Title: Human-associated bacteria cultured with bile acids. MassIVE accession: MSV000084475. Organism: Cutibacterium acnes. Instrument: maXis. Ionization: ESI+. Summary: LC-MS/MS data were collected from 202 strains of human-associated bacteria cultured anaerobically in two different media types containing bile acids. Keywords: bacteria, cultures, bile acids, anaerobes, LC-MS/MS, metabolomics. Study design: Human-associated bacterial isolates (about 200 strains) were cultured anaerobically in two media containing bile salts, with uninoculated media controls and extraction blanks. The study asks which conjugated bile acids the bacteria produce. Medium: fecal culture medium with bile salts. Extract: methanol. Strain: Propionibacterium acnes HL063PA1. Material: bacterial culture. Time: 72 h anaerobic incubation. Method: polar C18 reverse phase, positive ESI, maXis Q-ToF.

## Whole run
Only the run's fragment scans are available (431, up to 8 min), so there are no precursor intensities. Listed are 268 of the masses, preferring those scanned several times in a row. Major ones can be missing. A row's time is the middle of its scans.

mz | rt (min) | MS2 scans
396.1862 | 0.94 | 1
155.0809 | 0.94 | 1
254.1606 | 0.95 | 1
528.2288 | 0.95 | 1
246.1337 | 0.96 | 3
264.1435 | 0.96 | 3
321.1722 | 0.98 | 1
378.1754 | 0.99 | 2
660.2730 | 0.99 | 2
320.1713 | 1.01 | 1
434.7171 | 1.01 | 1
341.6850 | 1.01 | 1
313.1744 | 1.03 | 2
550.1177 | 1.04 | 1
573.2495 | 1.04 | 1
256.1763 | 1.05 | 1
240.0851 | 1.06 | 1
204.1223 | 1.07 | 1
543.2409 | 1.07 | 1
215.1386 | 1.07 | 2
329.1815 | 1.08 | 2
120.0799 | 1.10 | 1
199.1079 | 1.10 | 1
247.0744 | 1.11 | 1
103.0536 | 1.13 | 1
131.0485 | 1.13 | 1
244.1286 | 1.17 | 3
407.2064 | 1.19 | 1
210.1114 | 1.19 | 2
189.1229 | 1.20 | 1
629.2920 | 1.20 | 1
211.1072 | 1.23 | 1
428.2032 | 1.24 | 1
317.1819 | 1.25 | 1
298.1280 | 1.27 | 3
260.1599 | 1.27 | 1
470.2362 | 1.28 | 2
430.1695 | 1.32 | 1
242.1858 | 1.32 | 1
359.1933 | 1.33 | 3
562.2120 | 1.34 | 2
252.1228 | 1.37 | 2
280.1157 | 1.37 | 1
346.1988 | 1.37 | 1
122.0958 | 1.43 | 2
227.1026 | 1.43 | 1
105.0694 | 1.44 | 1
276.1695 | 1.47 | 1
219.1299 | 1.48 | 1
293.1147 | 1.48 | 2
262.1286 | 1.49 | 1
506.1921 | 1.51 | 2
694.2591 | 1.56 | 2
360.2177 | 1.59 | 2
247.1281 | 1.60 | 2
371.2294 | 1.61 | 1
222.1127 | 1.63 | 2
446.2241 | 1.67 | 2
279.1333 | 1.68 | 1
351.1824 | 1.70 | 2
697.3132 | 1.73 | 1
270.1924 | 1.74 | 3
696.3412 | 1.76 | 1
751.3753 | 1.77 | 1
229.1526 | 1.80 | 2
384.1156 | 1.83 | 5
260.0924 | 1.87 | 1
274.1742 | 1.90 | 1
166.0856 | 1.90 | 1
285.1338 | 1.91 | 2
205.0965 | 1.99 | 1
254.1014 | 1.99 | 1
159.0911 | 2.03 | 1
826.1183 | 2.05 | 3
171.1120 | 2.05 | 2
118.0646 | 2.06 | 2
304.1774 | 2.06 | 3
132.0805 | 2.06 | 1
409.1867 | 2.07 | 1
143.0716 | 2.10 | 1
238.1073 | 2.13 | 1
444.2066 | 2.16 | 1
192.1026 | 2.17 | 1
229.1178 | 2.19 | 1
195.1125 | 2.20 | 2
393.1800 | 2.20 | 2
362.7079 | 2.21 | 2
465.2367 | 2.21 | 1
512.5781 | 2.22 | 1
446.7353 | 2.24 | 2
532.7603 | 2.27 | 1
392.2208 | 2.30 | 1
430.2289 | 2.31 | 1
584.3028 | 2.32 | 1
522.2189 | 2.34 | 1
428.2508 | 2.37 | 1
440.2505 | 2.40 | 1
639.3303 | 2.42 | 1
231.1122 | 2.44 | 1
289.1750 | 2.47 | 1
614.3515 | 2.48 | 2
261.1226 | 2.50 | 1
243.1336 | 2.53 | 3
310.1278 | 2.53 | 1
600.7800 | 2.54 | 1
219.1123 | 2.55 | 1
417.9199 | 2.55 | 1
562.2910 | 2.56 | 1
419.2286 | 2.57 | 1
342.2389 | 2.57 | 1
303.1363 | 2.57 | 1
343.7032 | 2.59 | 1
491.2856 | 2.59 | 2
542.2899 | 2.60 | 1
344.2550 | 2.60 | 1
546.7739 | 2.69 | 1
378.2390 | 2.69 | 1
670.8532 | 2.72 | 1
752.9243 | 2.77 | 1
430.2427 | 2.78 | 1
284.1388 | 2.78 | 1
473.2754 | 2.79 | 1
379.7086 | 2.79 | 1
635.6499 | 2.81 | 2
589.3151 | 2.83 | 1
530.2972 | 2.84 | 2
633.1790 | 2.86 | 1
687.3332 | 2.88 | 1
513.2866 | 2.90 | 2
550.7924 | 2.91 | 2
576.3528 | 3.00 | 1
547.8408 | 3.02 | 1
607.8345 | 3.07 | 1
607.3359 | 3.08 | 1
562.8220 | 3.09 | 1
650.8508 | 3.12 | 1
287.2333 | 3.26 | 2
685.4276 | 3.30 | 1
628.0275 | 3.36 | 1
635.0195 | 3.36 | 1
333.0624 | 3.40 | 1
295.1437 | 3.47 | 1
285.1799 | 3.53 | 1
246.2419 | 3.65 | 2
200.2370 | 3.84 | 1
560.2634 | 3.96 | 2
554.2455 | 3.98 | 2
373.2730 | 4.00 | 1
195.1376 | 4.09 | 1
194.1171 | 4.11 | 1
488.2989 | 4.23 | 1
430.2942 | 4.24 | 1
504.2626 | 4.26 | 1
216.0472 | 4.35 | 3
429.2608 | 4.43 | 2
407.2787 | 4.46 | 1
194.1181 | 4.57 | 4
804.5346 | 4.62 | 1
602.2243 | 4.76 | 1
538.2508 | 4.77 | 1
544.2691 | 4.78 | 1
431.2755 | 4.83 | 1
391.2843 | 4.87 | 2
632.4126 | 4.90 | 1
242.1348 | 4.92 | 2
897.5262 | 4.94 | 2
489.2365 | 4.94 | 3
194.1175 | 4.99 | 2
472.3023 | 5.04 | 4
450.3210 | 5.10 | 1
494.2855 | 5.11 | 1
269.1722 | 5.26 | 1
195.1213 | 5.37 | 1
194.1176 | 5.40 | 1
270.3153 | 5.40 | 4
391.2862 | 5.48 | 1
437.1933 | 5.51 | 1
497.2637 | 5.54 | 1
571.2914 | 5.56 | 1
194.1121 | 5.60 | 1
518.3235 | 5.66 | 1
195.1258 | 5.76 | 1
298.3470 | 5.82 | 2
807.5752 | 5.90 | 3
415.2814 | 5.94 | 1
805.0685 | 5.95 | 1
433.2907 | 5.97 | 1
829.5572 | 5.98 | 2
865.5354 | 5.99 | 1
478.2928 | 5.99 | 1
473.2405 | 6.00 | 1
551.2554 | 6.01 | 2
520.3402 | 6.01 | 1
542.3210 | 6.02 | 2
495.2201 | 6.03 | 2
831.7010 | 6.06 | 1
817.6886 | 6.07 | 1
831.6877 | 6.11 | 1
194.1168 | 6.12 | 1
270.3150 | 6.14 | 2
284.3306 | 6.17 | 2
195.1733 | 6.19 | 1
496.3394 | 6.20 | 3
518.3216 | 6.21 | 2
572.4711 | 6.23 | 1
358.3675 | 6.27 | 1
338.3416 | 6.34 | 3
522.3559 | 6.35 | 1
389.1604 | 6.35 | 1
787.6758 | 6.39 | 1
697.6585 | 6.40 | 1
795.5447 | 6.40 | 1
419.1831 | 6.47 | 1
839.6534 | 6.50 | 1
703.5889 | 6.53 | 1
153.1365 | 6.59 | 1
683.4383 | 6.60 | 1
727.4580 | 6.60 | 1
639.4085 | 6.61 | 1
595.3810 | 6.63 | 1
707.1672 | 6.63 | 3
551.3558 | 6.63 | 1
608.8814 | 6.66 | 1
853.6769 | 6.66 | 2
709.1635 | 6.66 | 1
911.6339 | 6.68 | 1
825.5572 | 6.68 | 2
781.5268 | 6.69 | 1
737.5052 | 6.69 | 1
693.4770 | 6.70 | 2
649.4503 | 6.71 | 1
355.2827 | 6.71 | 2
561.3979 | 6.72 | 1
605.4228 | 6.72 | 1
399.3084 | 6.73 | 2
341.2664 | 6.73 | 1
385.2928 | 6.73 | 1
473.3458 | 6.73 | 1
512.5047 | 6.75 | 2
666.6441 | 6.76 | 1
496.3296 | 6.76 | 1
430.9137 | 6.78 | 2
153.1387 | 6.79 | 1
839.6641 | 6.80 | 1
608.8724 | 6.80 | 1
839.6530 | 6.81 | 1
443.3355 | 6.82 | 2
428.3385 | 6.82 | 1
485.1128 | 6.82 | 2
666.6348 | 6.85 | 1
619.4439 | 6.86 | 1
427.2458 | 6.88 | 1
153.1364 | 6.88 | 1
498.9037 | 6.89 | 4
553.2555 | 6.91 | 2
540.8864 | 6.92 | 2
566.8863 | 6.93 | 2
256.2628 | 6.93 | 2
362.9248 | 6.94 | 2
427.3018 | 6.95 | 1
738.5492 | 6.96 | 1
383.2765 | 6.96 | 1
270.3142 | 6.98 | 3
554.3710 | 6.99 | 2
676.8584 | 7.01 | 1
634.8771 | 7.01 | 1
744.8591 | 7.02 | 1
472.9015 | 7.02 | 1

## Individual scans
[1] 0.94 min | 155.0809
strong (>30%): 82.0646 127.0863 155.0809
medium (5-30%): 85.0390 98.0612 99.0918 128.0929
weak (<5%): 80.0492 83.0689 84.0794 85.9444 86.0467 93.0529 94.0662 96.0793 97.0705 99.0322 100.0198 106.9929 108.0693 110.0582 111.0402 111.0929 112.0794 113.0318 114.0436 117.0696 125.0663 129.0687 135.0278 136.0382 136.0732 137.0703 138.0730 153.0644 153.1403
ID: [M+H]+ of C7H10N2O2; probably Cyclo-prolylglycine, O=C1NCC(=O)N2CCCC12 or a near isomer. (p = 0.80). Likely class: Carboxylic acids and derivatives.
Assigned peaks: m/z 80.0492 C5H6N+ (loss of C2H5NO2) | m/z 82.0646 C5H8N+ (loss of C2H3NO2) | m/z 85.0390 C3H5N2O+ (loss of C4H6O) | m/z 99.0918 C5H11N2+ (loss of C2O2) | m/z 127.0863 C6H11N2O+ (loss of CO) | m/z 155.0809 C7H11N2O2+ precursor

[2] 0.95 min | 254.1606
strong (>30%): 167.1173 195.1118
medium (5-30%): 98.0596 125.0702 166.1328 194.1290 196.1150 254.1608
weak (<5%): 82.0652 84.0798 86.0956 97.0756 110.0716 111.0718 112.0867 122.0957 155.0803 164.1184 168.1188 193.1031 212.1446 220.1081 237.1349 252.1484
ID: Tentatively Verpacamide A, NC(N)=NCCCC1NC(=O)C2CCCN2C1=O or a related isomer (C11H19N5O2, [M+H]+). (p = 0.58).
Assigned peaks: m/z 98.0596 C5H8NO+ | m/z 125.0702 C6H9N2O+ | m/z 166.1328 C9H16N3+ (loss of C2H4N2O2) | m/z 167.1173 C9H15N2O+ (loss of C2H5N3O) | m/z 195.1118 C10H15N2O2+ (loss of CH5N3) | m/z 254.1608 C11H20N5O2+ precursor

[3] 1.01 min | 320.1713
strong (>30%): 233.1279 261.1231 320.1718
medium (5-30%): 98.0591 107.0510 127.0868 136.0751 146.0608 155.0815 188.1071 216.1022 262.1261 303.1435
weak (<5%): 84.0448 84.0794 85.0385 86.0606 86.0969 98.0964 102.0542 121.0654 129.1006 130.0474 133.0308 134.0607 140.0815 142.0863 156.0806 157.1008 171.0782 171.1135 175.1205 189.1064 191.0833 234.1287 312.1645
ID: Tentatively N=C(N)NCCCC1NC(=O)C(Cc2ccc(O)cc2)NC1=O or a related isomer (C15H21N5O3, [M+H]+). (p = 0.68).
Assigned peaks: m/z 84.0794 C5H10N+ | m/z 98.0591 C5H8NO+ | m/z 129.1006 C6H13N2O+ | m/z 136.0751 C8H10NO+ | m/z 155.0815 C7H11N2O2+ | m/z 233.1279 C13H17N2O2+ (loss of C2H5N3O) | m/z 261.1231 C14H17N2O3+ (loss of CH5N3) | m/z 303.1435 C15H19N4O3+ (loss of NH3) | m/z 320.1718 C15H22N5O3+ precursor

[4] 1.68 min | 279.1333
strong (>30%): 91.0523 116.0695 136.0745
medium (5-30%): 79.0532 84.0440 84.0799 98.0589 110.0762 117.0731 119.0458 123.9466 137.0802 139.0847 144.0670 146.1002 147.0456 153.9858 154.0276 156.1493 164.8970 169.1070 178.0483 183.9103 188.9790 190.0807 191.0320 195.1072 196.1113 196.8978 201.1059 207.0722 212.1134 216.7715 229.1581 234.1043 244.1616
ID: Tentatively tyrosyl-proline, NC(Cc1ccc(O)cc1)C(=O)N1CCCC1C(=O)O or a related isomer (C14H18N2O4, [M+H]+). (p = 0.59). Likely class: Carboxylic acids and derivatives.
Assigned peaks: m/z 79.0532 C6H7+ | m/z 84.0440 C4H6NO+ | m/z 84.0799 C5H10N+ | m/z 98.0589 C5H8NO+ | m/z 116.0695 C5H10NO2+ | m/z 136.0745 C8H10NO+ | m/z 139.0847 C7H11N2O+ | m/z 178.0483 C9H8NO3+ | m/z 191.0320 C10H7O4+ (loss of C4H12N2)
Possible structures for C14H18N2O4 [M+H]+ (probability): tyrosyl-proline, NC(Cc1ccc(O)cc1)C(=O)N1CCCC1C(=O)O, p=0.16 | other, p=0.84

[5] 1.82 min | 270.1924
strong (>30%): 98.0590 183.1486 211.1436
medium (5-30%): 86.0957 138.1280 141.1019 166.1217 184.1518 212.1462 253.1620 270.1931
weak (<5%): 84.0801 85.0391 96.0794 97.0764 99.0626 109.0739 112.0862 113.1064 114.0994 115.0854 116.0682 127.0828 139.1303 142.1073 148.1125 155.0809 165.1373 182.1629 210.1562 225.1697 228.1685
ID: Ion C12H24N5O2+, likely [M+H]+ of C12H23N5O2; structure open. (p = 0.97).
Assigned peaks: m/z 86.0957 C5H12N+ | m/z 98.0590 C5H8NO+ | m/z 141.1019 C7H13N2O+ | m/z 166.1217 C10H16NO+ | m/z 183.1486 C10H19N2O+ (loss of C2H5N3O) | m/z 211.1436 C11H19N2O2+ (loss of CH5N3) | m/z 270.1931 C12H24N5O2+ precursor
Possible structures for C12H23N5O2 [M+H]+ (probability): cyclo(L-Leu-Arg), CC(C)CC1NC(=O)C(CCCNC(=N)N)NC1=O, p=0.44 | CCC(C)C1NC(=O)C(CCCNC(=N)N)NC1=O (in silico), p=0.07 | other, p=0.49

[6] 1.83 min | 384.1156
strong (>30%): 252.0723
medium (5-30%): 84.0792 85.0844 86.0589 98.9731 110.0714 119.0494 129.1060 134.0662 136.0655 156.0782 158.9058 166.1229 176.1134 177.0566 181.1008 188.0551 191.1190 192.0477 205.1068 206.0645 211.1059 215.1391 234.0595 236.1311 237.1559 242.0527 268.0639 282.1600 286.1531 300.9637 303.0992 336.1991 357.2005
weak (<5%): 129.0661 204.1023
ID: Likely S-N6-succinyladenosine, O=C(O)CC(Nc1ncnc2c1ncn2C1OC(CO)C(O)C1O)C(=O)O (C14H17N5O8, [M+H]+). (p = 0.74).
Assigned peaks: m/z 86.0589 C4H8NO+ | m/z 110.0714 C5H8N3+ | m/z 206.0645 C7H12NO6+ | m/z 211.1059 C10H15N2O3+
Possible structures for C14H17N5O8 [M+H]+ (probability): S-N6-succinyladenosine, O=C(O)CC(Nc1ncnc2c1ncn2C1OC(CO)C(O)C1O)C(=O)O, p=0.74 | other, p=0.26

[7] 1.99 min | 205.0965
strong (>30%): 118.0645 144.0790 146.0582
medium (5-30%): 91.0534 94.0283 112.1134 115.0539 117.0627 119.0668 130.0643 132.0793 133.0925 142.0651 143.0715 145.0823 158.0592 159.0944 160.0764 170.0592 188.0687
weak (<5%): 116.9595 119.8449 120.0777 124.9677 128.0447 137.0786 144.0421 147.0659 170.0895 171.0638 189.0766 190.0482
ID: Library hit: Tryptophan; C11H12N2O2; [M+H]+; NC(Cc1c[nH]c2ccccc12)C(=O)O. Isomers are not excluded.
Assigned peaks: m/z 91.0534 C7H7+ | m/z 115.0539 C9H7+ (loss of C2H6N2O2) | m/z 118.0645 C8H8N+ (loss of C3H5NO2) | m/z 130.0643 C9H8N+ indolylmethyl (quinolinium) | m/z 132.0793 C9H10N+ (loss of C2H3NO2) | m/z 142.0651 C10H8N+ (loss of CH5NO2) | m/z 143.0715 C10H9N+• | m/z 144.0790 C10H10N+ (loss of CH3NO2) | m/z 146.0582 C9H8NO+ (loss of C2H5NO) | m/z 170.0592 C11H8NO+ (loss of H2O + NH3) | m/z 188.0687 C11H10NO2+ (loss of NH3)

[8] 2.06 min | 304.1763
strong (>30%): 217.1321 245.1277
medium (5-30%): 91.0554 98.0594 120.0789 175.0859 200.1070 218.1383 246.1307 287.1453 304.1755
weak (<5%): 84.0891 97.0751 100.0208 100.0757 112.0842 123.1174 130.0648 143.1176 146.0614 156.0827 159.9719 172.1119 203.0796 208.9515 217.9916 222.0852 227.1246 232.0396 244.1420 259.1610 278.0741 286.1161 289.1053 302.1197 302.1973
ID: [M+H]+ of C15H21N5O2; probably N=C(N)NCCCC1NC(=O)C(Cc2ccccc2)NC1=O or a near isomer. (p = 0.73). Likely class: Carboxylic acids and derivatives.
Assigned peaks: m/z 98.0594 C5H8NO+ | m/z 175.0859 C10H11N2O+ | m/z 217.1321 C13H17N2O+ (loss of C2H5N3O) | m/z 244.1420 C14H18N3O+ (loss of CH4N2O) | m/z 245.1277 C14H17N2O2+ (loss of CH5N3) | m/z 304.1755 C15H22N5O2+ precursor

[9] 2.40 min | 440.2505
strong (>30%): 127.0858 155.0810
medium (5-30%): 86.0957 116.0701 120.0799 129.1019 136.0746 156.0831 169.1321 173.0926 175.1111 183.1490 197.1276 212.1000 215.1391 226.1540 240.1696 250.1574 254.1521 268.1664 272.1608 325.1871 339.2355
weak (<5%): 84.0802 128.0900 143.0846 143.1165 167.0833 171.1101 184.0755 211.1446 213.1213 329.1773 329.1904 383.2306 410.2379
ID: Tentatively CC(C)CC(NC(=O)C1CCCN1C(=O)CN)C(=O)NCC(=O)N1CCCC1C(=O)O or a related isomer (C20H33N5O6, [M+H]+). (p = 0.51).
Assigned peaks: m/z 84.0802 C5H10N+ | m/z 86.0957 C5H12N+ | m/z 116.0701 C5H10NO2+ | m/z 120.0799 C8H10N+ | m/z 127.0858 C6H11N2O+ | m/z 129.1019 C6H13N2O+ | m/z 136.0746 C8H10NO+ | m/z 143.1165 C7H15N2O+ | m/z 155.0810 C7H11N2O2+ | m/z 169.1321 C9H17N2O+ | m/z 175.1111 C12H15O+ | m/z 183.1490 C10H19N2O+ | m/z 197.1276 C10H17N2O2+ | m/z 226.1540 C11H20N3O2+ | m/z 240.1696 C12H22N3O2+ | m/z 250.1574 C18H20N+ | m/z 254.1521 C17H20NO+ | m/z 268.1664 C18H22NO+ | m/z 339.2355 C17H31N4O3+ | m/z 410.2379 C19H32N5O5+ (loss of CH2O)
Possible structures for C20H33N5O6 [M+H]+ (probability): CC(C)CC(NC(=O)C1CCCN1C(=O)CN)C(=O)NCC(=O)N1CCCC1C(=O)O, p=0.39 | CCC(C)C(NC(=O)C1CCCN1C(=O)CN)C(=O)NCC(=O)N1CCCC1C(=O)O, p=0.15 | other, p=0.46

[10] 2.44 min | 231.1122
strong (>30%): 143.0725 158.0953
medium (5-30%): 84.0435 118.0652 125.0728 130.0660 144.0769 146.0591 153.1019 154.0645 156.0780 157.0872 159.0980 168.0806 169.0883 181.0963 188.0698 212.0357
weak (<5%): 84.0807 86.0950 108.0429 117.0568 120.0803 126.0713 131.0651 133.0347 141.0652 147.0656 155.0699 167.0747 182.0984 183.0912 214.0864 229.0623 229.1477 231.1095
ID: [M+H]+ of C13H14N2O2. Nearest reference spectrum Tetrahydroharman-3-carboxylic acid, CC1NC(C(=O)O)Cc2c1[nH]c1ccccc21; the fit is partial, so an isomer is as likely.
Assigned peaks: m/z 118.0652 C8H8N+ | m/z 143.0725 C10H9N+• | m/z 146.0591 C9H8NO+ (loss of C4H7NO) | m/z 154.0645 C11H8N+ (loss of C2H7NO2) | m/z 157.0872 C11H11N+• | m/z 158.0953 C11H12N+ (loss of C2H3NO2) | m/z 168.0806 C12H10N+ (loss of CH5NO2) | m/z 169.0883 C12H11N+• | m/z 188.0698 C11H10NO2+ (loss of C2H5N) | m/z 231.1095 C13H15N2O2+ precursor

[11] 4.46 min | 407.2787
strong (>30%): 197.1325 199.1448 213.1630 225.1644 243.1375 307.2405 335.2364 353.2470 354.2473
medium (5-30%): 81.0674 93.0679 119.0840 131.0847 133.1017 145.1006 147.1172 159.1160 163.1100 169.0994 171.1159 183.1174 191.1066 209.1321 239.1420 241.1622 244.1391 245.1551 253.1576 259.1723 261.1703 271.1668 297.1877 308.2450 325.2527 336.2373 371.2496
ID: Likely 3-alpha-7-beta-12-keto, CC(CCC(=O)O)C1CCC2C3C(O)CC4CC(O)CCC4(C)C3CC(=O)C12C (C24H38O5, [M+H]+).

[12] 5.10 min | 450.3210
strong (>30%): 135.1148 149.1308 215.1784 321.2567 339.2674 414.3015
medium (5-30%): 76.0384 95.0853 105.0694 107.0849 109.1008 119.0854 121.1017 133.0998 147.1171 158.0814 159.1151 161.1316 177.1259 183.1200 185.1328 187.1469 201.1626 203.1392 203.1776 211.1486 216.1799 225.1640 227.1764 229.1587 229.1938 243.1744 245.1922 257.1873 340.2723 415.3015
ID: glycodeoxycholic acid, C26H43NO5, [M+H]+, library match (level 2). SMILES CC(CCC(=O)NCC(=O)O)C1CCC2C3CCC4CC(O)CCC4(C)C3CC(O)C12C.
Assigned peaks: m/z 107.0849 C8H11+ | m/z 109.1008 C8H13+ | m/z 119.0854 C9H11+ | m/z 133.0998 C10H13+ | m/z 149.1308 C11H17+ | m/z 159.1151 C12H15+ | m/z 161.1316 C12H17+ | m/z 177.1259 C12H17O+ | m/z 187.1469 C14H19+ | m/z 201.1626 C15H21+ | m/z 203.1776 C15H23+ | m/z 215.1784 C16H23+ | m/z 229.1938 C17H25+ | m/z 257.1873 C18H25O+ | m/z 321.2567 C24H33+ | m/z 339.2674 C24H35O+

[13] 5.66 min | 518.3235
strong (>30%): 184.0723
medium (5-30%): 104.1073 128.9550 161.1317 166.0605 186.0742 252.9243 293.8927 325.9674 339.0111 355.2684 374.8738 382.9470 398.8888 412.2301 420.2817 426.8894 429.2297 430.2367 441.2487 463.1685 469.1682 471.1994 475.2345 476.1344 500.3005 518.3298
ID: [M+H]+ of LPC 18:3, C26H48NO7P (rule-based lipid annotation). The chain is known only by its carbons and double bonds.
Assigned peaks: m/z 104.1073 C5H14NO+ | m/z 161.1317 C12H17+ | m/z 166.0605 C9H10O3+• | m/z 184.0723 C5H15NO4P+

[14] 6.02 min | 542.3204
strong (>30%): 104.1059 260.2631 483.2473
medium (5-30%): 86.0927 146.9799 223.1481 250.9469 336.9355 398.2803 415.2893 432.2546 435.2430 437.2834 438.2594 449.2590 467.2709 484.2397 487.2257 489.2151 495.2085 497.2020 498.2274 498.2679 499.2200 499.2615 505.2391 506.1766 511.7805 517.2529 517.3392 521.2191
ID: A weak lead: LPC 18:2, C26H50NO7P, [M+Na]+. (p = 0.61).
Assigned peaks: m/z 104.1059 C5H14NO+ | m/z 146.9799 C2H5NaO4P+ | m/z 398.2803 C22H41NO3P+ | m/z 435.2430 C19H41NaO7P+ | m/z 449.2590 C20H43NaO7P+ (loss of C6H7N) | m/z 483.2473 C23H41NaO7P+ (loss of C3H9N) | m/z 484.2397 C22H40NNaO7P+ (loss of C4H10)

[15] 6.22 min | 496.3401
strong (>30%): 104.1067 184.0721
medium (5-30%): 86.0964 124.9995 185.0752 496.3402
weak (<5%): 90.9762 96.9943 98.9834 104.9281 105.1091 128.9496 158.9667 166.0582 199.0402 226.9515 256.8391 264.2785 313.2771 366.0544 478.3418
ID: Fragments are those of a lysophosphatidylcholine. Mass fits LPC 16:0, C24H50NO7P, as [M+H]+. The spectrum gives chain length, not branching or attachment site.
Assigned peaks: m/z 86.0964 C5H12N+ | m/z 104.1067 C5H14NO+ | m/z 124.9995 C2H6O4P+ | m/z 184.0721 C5H15NO4P+ | m/z 496.3402 C24H51NO7P+ precursor

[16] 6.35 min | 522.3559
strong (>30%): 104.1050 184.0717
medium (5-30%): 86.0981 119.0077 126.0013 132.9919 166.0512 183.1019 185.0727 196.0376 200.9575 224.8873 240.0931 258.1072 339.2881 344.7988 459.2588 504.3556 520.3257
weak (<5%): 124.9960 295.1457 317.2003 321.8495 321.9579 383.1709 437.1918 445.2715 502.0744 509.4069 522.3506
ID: Lipid: LPC 18:1 (C26H52NO7P, [M+H]+). The chain is known only by its carbons and double bonds.
Assigned peaks: m/z 184.0717 C5H15NO4P+ | m/z 258.1072 C8H21NO6P+ | m/z 339.2881 C21H39O3+ | m/z 522.3506 C26H53NO7P+ precursor

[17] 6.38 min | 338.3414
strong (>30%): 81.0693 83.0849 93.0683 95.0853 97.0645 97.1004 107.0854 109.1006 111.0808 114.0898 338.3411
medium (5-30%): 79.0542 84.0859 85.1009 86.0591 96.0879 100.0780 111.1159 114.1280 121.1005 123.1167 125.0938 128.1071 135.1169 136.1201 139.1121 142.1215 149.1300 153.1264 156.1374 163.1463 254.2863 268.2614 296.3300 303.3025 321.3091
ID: Ion C22H44NO+, likely [M+H]+ of C22H43NO; structure open. (p = 0.95).
Assigned peaks: m/z 79.0542 C6H7+ | m/z 81.0693 C6H9+ | m/z 83.0849 C6H11+ | m/z 85.1009 C6H13+ | m/z 86.0591 C4H8NO+ | m/z 93.0683 C7H9+ | m/z 95.0853 C7H11+ | m/z 97.0645 C6H9O+ | m/z 97.1004 C7H13+ | m/z 107.0854 C8H11+ | m/z 109.1006 C8H13+ | m/z 111.1159 C8H15+ | m/z 114.0898 C6H12NO+ | m/z 114.1280 C7H16N+ | m/z 121.1005 C9H13+ | m/z 123.1167 C9H15+ | m/z 128.1071 C7H14NO+ | m/z 135.1169 C10H15+ | m/z 142.1215 C8H16NO+ | m/z 153.1264 C10H17O+ | m/z 156.1374 C9H18NO+ | m/z 163.1463 C12H19+ | m/z 268.2614 C17H34NO+ (loss of C5H10) | m/z 296.3300 C20H42N+ (loss of C2H2O) | m/z 303.3025 C22H39+ (loss of H2O + NH3) | m/z 338.3411 C22H44NO+ precursor

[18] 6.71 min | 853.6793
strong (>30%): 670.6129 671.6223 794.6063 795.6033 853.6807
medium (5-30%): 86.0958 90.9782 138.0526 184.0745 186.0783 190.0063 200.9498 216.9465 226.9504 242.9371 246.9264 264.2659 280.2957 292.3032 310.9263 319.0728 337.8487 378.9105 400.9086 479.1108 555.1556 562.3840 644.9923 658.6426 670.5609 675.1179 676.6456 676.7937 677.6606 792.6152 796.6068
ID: Probably SM 42:1;O3, C47H95N2O7P, as [M+Na]+. (p = 0.76).
Assigned peaks: m/z 86.0958 C5H12N+ | m/z 138.0526 C5H9NNaO2+ | m/z 792.6152 C45H88NNaO6P+ (loss of C2H7NO) | m/z 853.6807 C47H95N2NaO7P+ precursor

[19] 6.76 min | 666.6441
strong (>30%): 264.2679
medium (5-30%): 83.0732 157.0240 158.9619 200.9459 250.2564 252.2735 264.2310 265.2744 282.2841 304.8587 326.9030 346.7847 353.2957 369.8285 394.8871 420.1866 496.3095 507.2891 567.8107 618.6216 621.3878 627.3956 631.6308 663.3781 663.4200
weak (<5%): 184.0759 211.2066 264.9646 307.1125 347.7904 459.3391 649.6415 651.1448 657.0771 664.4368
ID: A weak lead: Cer 42:1;O3, C42H83NO4, [M+H]+. A better scan would help confirm this. (p = 0.68).
Assigned peaks: m/z 264.2310 C17H30NO+ | m/z 264.2679 C18H34N+

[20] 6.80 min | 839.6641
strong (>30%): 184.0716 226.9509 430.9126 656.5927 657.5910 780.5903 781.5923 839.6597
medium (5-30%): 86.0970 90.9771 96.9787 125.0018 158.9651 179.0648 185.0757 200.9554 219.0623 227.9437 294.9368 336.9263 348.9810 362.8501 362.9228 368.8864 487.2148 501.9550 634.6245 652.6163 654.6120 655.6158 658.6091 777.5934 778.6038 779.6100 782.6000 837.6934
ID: A weak lead: SM 41:1;O3, C46H93N2O7P, [M+Na]+. (p = 0.59).
Assigned peaks: m/z 652.6163 C41H82NO4+ | m/z 778.6038 C44H86NNaO6P+ (loss of C2H7NO) | m/z 782.6000 C43H86NNaO7P+ (loss of C3H7N) | m/z 839.6597 C46H93N2NaO7P+ precursor

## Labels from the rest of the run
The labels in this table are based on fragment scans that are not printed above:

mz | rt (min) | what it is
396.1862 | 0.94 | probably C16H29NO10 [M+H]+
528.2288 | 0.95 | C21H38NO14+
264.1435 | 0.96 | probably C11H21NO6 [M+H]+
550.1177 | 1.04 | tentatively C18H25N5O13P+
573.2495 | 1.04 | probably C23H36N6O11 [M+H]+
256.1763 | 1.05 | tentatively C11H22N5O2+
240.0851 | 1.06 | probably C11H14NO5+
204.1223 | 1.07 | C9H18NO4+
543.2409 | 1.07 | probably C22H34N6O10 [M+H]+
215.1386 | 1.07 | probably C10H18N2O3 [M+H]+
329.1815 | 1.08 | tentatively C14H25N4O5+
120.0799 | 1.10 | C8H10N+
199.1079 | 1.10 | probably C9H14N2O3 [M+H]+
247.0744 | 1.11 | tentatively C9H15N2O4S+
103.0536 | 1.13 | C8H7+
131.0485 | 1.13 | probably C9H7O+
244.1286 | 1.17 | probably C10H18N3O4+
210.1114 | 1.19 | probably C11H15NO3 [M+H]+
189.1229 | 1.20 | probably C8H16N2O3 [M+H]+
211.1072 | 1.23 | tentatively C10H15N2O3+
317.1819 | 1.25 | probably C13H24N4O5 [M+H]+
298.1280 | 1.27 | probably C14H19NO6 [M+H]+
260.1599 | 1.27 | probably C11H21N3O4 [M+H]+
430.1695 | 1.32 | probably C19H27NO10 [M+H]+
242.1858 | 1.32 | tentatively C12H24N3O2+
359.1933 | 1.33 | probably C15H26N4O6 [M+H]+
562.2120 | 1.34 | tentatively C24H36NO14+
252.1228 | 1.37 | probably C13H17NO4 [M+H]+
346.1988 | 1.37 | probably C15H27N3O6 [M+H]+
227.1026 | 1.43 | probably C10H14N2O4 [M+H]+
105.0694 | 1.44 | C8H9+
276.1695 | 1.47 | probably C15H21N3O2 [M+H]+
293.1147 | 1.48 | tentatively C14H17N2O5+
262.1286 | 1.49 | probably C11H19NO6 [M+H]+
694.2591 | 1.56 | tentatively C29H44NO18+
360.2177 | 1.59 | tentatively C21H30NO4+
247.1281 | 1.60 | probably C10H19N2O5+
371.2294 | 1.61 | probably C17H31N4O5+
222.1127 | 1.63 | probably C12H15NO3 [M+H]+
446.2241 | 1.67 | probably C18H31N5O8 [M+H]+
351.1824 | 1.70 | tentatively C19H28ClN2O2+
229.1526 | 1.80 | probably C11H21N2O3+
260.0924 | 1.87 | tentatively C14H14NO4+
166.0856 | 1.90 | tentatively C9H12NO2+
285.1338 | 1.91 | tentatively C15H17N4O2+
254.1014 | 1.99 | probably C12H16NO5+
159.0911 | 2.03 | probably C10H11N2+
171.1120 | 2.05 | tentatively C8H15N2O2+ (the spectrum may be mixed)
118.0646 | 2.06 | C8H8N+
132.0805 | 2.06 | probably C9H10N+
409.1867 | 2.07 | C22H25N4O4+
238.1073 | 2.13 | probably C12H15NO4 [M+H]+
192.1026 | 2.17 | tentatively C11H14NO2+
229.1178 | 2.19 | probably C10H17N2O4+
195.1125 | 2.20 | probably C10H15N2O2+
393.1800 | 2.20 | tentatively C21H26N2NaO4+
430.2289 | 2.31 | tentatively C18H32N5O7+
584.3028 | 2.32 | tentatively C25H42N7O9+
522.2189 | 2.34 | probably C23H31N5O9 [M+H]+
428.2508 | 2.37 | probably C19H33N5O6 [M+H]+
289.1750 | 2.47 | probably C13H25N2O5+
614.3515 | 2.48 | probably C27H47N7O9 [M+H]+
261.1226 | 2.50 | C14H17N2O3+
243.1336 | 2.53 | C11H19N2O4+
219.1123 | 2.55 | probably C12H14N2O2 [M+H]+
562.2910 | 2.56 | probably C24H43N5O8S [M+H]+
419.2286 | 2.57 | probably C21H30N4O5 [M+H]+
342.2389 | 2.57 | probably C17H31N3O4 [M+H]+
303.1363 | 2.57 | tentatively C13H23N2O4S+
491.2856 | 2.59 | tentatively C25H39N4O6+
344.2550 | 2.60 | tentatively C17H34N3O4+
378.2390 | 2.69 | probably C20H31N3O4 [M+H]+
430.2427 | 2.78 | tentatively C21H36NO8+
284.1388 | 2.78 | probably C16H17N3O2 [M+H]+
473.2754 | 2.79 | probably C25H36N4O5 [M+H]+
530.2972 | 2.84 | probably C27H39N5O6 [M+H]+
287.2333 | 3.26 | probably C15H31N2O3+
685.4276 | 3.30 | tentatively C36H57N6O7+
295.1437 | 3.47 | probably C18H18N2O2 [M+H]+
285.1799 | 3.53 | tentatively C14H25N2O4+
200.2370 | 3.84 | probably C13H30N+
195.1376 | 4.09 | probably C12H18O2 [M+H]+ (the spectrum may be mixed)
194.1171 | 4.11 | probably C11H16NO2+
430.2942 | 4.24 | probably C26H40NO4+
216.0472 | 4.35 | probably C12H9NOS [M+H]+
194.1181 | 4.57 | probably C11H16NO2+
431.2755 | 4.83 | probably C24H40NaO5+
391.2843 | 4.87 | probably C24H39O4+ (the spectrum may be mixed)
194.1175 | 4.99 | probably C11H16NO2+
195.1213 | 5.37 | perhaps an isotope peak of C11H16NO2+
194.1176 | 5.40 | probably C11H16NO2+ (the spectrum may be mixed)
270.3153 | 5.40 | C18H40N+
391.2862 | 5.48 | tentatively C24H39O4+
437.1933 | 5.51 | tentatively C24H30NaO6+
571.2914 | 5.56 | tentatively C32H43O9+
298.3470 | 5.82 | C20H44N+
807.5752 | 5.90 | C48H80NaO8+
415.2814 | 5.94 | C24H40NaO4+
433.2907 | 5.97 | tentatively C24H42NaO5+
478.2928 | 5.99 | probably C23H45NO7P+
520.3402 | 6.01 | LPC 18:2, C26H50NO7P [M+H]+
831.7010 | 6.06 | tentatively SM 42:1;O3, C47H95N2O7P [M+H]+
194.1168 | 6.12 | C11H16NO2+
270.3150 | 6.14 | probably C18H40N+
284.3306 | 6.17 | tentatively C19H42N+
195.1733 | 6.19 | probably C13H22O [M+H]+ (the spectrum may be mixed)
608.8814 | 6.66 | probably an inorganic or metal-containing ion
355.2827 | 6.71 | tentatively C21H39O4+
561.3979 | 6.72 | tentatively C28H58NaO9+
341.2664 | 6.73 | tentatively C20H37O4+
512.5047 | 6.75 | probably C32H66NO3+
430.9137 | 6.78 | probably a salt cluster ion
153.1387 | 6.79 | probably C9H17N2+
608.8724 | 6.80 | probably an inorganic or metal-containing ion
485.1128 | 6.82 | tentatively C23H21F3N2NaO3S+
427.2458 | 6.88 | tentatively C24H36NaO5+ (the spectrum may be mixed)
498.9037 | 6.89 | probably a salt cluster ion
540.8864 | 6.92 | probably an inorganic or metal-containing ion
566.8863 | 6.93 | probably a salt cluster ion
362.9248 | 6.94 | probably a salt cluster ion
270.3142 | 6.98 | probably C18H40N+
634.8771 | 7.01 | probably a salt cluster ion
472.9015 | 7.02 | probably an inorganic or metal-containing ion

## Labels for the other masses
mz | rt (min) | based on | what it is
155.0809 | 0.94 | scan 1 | likely Cyclo-prolylglycine or an isomer, C7H10N2O2 [M+H]+
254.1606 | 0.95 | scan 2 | tentatively Verpacamide A or an isomer, C11H19N5O2 [M+H]+
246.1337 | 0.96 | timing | probably [M+H-H2O]+ of the molecule that gives 264.1435 (C11H21NO6)
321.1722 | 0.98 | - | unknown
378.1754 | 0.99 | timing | probably [M+H-H2O]+ of the molecule that gives 396.1862 (C16H29NO10)
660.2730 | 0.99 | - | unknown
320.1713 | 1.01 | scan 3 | tentatively N=C(N)NCCCC1NC(=O)C(Cc2ccc(O)cc2)NC1=O or an isomer, C15H21N5O3 [M+H]+
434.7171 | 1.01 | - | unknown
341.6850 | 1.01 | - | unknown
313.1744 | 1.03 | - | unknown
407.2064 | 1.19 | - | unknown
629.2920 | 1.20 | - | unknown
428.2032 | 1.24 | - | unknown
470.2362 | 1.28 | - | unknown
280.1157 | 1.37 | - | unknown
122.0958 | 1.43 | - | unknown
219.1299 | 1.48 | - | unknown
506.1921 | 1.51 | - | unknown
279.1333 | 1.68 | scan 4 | tentatively tyrosyl-proline or an isomer, C14H18N2O4 [M+H]+
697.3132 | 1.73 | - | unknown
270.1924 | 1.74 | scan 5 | probably C12H23N5O2 [M+H]+
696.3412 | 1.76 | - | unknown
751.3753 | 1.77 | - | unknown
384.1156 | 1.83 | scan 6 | likely S-N6-succinyladenosine, C14H17N5O8 [M+H]+
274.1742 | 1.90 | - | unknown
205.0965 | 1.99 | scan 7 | putatively Tryptophan, C11H12N2O2 [M+H]+
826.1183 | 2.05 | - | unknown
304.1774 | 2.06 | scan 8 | likely N=C(N)NCCCC1NC(=O)C(Cc2ccccc2)NC1=O or an isomer, C15H21N5O2 [M+H]+
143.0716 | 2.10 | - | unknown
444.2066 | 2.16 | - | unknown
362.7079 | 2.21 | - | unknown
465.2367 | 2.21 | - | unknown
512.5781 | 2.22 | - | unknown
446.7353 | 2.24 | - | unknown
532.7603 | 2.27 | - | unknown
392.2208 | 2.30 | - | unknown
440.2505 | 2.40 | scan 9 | tentatively CC(C)CC(NC(=O)C1CCCN1C(=O)CN)C(=O)NCC(=O)N1CCCC1C(=O)O or an isomer, C20H33N5O6 [M+H]+
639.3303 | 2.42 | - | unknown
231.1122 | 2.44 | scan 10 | tentatively Tetrahydroharman-3-carboxylic acid or an isomer, C13H14N2O2 [M+H]+
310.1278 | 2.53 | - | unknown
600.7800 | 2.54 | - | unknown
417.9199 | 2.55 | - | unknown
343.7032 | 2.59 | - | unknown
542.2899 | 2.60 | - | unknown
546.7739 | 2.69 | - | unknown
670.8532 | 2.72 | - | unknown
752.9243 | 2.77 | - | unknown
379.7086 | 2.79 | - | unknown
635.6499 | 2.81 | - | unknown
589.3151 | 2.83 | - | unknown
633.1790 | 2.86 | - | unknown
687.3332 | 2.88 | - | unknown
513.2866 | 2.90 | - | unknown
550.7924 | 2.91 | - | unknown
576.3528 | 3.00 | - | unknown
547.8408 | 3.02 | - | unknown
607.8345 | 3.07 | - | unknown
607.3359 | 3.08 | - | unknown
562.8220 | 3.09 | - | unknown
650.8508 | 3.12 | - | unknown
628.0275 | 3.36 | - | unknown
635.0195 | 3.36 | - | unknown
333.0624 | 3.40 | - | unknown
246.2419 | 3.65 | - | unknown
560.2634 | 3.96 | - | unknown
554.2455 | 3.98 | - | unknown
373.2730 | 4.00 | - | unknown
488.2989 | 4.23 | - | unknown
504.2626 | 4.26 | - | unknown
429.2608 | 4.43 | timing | probably [M+Na]+ of the molecule that gives 407.2787 (likely 3-alpha-7-beta-12-keto)
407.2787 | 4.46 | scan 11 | likely 3-alpha-7-beta-12-keto, C24H38O5 [M+H]+
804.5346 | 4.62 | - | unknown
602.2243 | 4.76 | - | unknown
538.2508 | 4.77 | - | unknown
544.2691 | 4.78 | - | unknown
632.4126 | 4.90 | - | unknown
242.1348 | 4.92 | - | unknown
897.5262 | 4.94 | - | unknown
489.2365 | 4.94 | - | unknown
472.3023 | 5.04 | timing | probably [M+Na]+ of the molecule that gives 450.3210 (putatively glycodeoxycholic acid)
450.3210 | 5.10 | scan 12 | putatively glycodeoxycholic acid, C26H43NO5 [M+H]+
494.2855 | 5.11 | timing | probably [M+2Na-H]+ of the molecule that gives 450.3210 (putatively glycodeoxycholic acid)
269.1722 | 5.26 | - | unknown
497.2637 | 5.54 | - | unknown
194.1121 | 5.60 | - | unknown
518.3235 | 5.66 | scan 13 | LPC 18:3, C26H48NO7P [M+H]+
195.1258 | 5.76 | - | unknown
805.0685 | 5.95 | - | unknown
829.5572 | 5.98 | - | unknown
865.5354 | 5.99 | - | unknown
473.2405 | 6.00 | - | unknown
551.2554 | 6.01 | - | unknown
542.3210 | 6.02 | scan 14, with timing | probably [M+Na]+ of the molecule that gives 520.3402 (LPC 18:2)
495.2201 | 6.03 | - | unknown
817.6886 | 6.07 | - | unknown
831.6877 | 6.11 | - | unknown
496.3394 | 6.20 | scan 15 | LPC 16:0, C24H50NO7P [M+H]+
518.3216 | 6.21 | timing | probably [M+Na]+ of the molecule that gives 496.3394 (LPC 16:0)
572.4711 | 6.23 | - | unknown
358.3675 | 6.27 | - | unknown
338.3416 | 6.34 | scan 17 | probably C22H43NO [M+H]+
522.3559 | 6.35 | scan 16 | LPC 18:1, C26H52NO7P [M+H]+
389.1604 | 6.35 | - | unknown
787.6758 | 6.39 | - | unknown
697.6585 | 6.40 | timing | probably [2M+Na]+ of the molecule that gives 338.3416 (C22H43NO)
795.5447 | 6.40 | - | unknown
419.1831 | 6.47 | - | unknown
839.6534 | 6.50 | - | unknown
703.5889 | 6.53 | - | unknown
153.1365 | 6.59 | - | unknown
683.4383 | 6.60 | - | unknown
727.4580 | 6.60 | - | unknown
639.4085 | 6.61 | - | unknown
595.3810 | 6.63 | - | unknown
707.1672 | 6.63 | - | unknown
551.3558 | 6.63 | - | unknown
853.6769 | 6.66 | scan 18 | likely SM 42:1;O3, C47H95N2O7P [M+Na]+
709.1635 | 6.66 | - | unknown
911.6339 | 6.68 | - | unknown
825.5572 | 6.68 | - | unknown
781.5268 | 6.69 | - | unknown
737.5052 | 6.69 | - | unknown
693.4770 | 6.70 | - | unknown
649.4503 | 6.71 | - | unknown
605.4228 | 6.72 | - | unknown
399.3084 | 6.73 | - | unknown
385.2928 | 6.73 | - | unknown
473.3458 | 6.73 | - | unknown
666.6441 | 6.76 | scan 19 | tentatively Cer 42:1;O3, C42H83NO4 [M+H]+
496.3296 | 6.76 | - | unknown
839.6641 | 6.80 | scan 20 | tentatively SM 41:1;O3, C46H93N2O7P [M+Na]+
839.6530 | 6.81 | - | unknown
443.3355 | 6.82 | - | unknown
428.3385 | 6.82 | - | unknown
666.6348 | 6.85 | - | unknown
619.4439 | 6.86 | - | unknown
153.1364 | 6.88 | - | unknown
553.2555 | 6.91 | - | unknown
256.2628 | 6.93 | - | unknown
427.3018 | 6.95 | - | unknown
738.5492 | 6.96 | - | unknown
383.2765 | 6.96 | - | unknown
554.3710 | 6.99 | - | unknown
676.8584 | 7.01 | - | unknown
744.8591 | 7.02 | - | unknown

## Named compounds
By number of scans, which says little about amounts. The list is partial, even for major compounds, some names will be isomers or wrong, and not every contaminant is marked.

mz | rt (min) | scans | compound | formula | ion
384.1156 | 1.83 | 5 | likely S-N6-succinyladenosine | C14H17N5O8 | [M+H]+
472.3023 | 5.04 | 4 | putatively glycodeoxycholic acid | C26H43NO5 | probably [M+Na]+
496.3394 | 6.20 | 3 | LPC 16:0 | C24H50NO7P | [M+H]+
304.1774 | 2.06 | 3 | likely N=C(N)NCCCC1NC(=O)C(Cc2ccccc2)NC1=O or an isomer | C15H21N5O2 | [M+H]+
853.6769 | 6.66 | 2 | likely SM 42:1;O3 | C47H95N2O7P | [M+Na]+
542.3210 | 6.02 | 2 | LPC 18:2 | C26H50NO7P | probably [M+Na]+
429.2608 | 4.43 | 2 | likely 3-alpha-7-beta-12-keto | C24H38O5 | probably [M+Na]+
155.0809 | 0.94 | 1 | likely Cyclo-prolylglycine or an isomer | C7H10N2O2 | [M+H]+
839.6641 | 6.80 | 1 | tentatively SM 41:1;O3 | C46H93N2O7P | [M+Na]+
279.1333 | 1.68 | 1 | tentatively tyrosyl-proline or an isomer | C14H18N2O4 | [M+H]+
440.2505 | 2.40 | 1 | tentatively CC(C)CC(NC(=O)C1CCCN1C(=O)CN)C(=O)NCC(=O)N1CCCC1C(=O)O or an isomer | C20H33N5O6 | [M+H]+
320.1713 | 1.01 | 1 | tentatively N=C(N)NCCCC1NC(=O)C(Cc2ccc(O)cc2)NC1=O or an isomer | C15H21N5O3 | [M+H]+
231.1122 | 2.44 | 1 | tentatively Tetrahydroharman-3-carboxylic acid or an isomer | C13H14N2O2 | [M+H]+
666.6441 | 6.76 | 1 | tentatively Cer 42:1;O3 | C42H83NO4 | [M+H]+
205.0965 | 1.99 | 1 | putatively Tryptophan | C11H12N2O2 | [M+H]+
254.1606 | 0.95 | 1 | tentatively Verpacamide A or an isomer | C11H19N5O2 | [M+H]+
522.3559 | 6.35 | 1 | LPC 18:1 | C26H52NO7P | [M+H]+
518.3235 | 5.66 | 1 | LPC 18:3 | C26H48NO7P | [M+H]+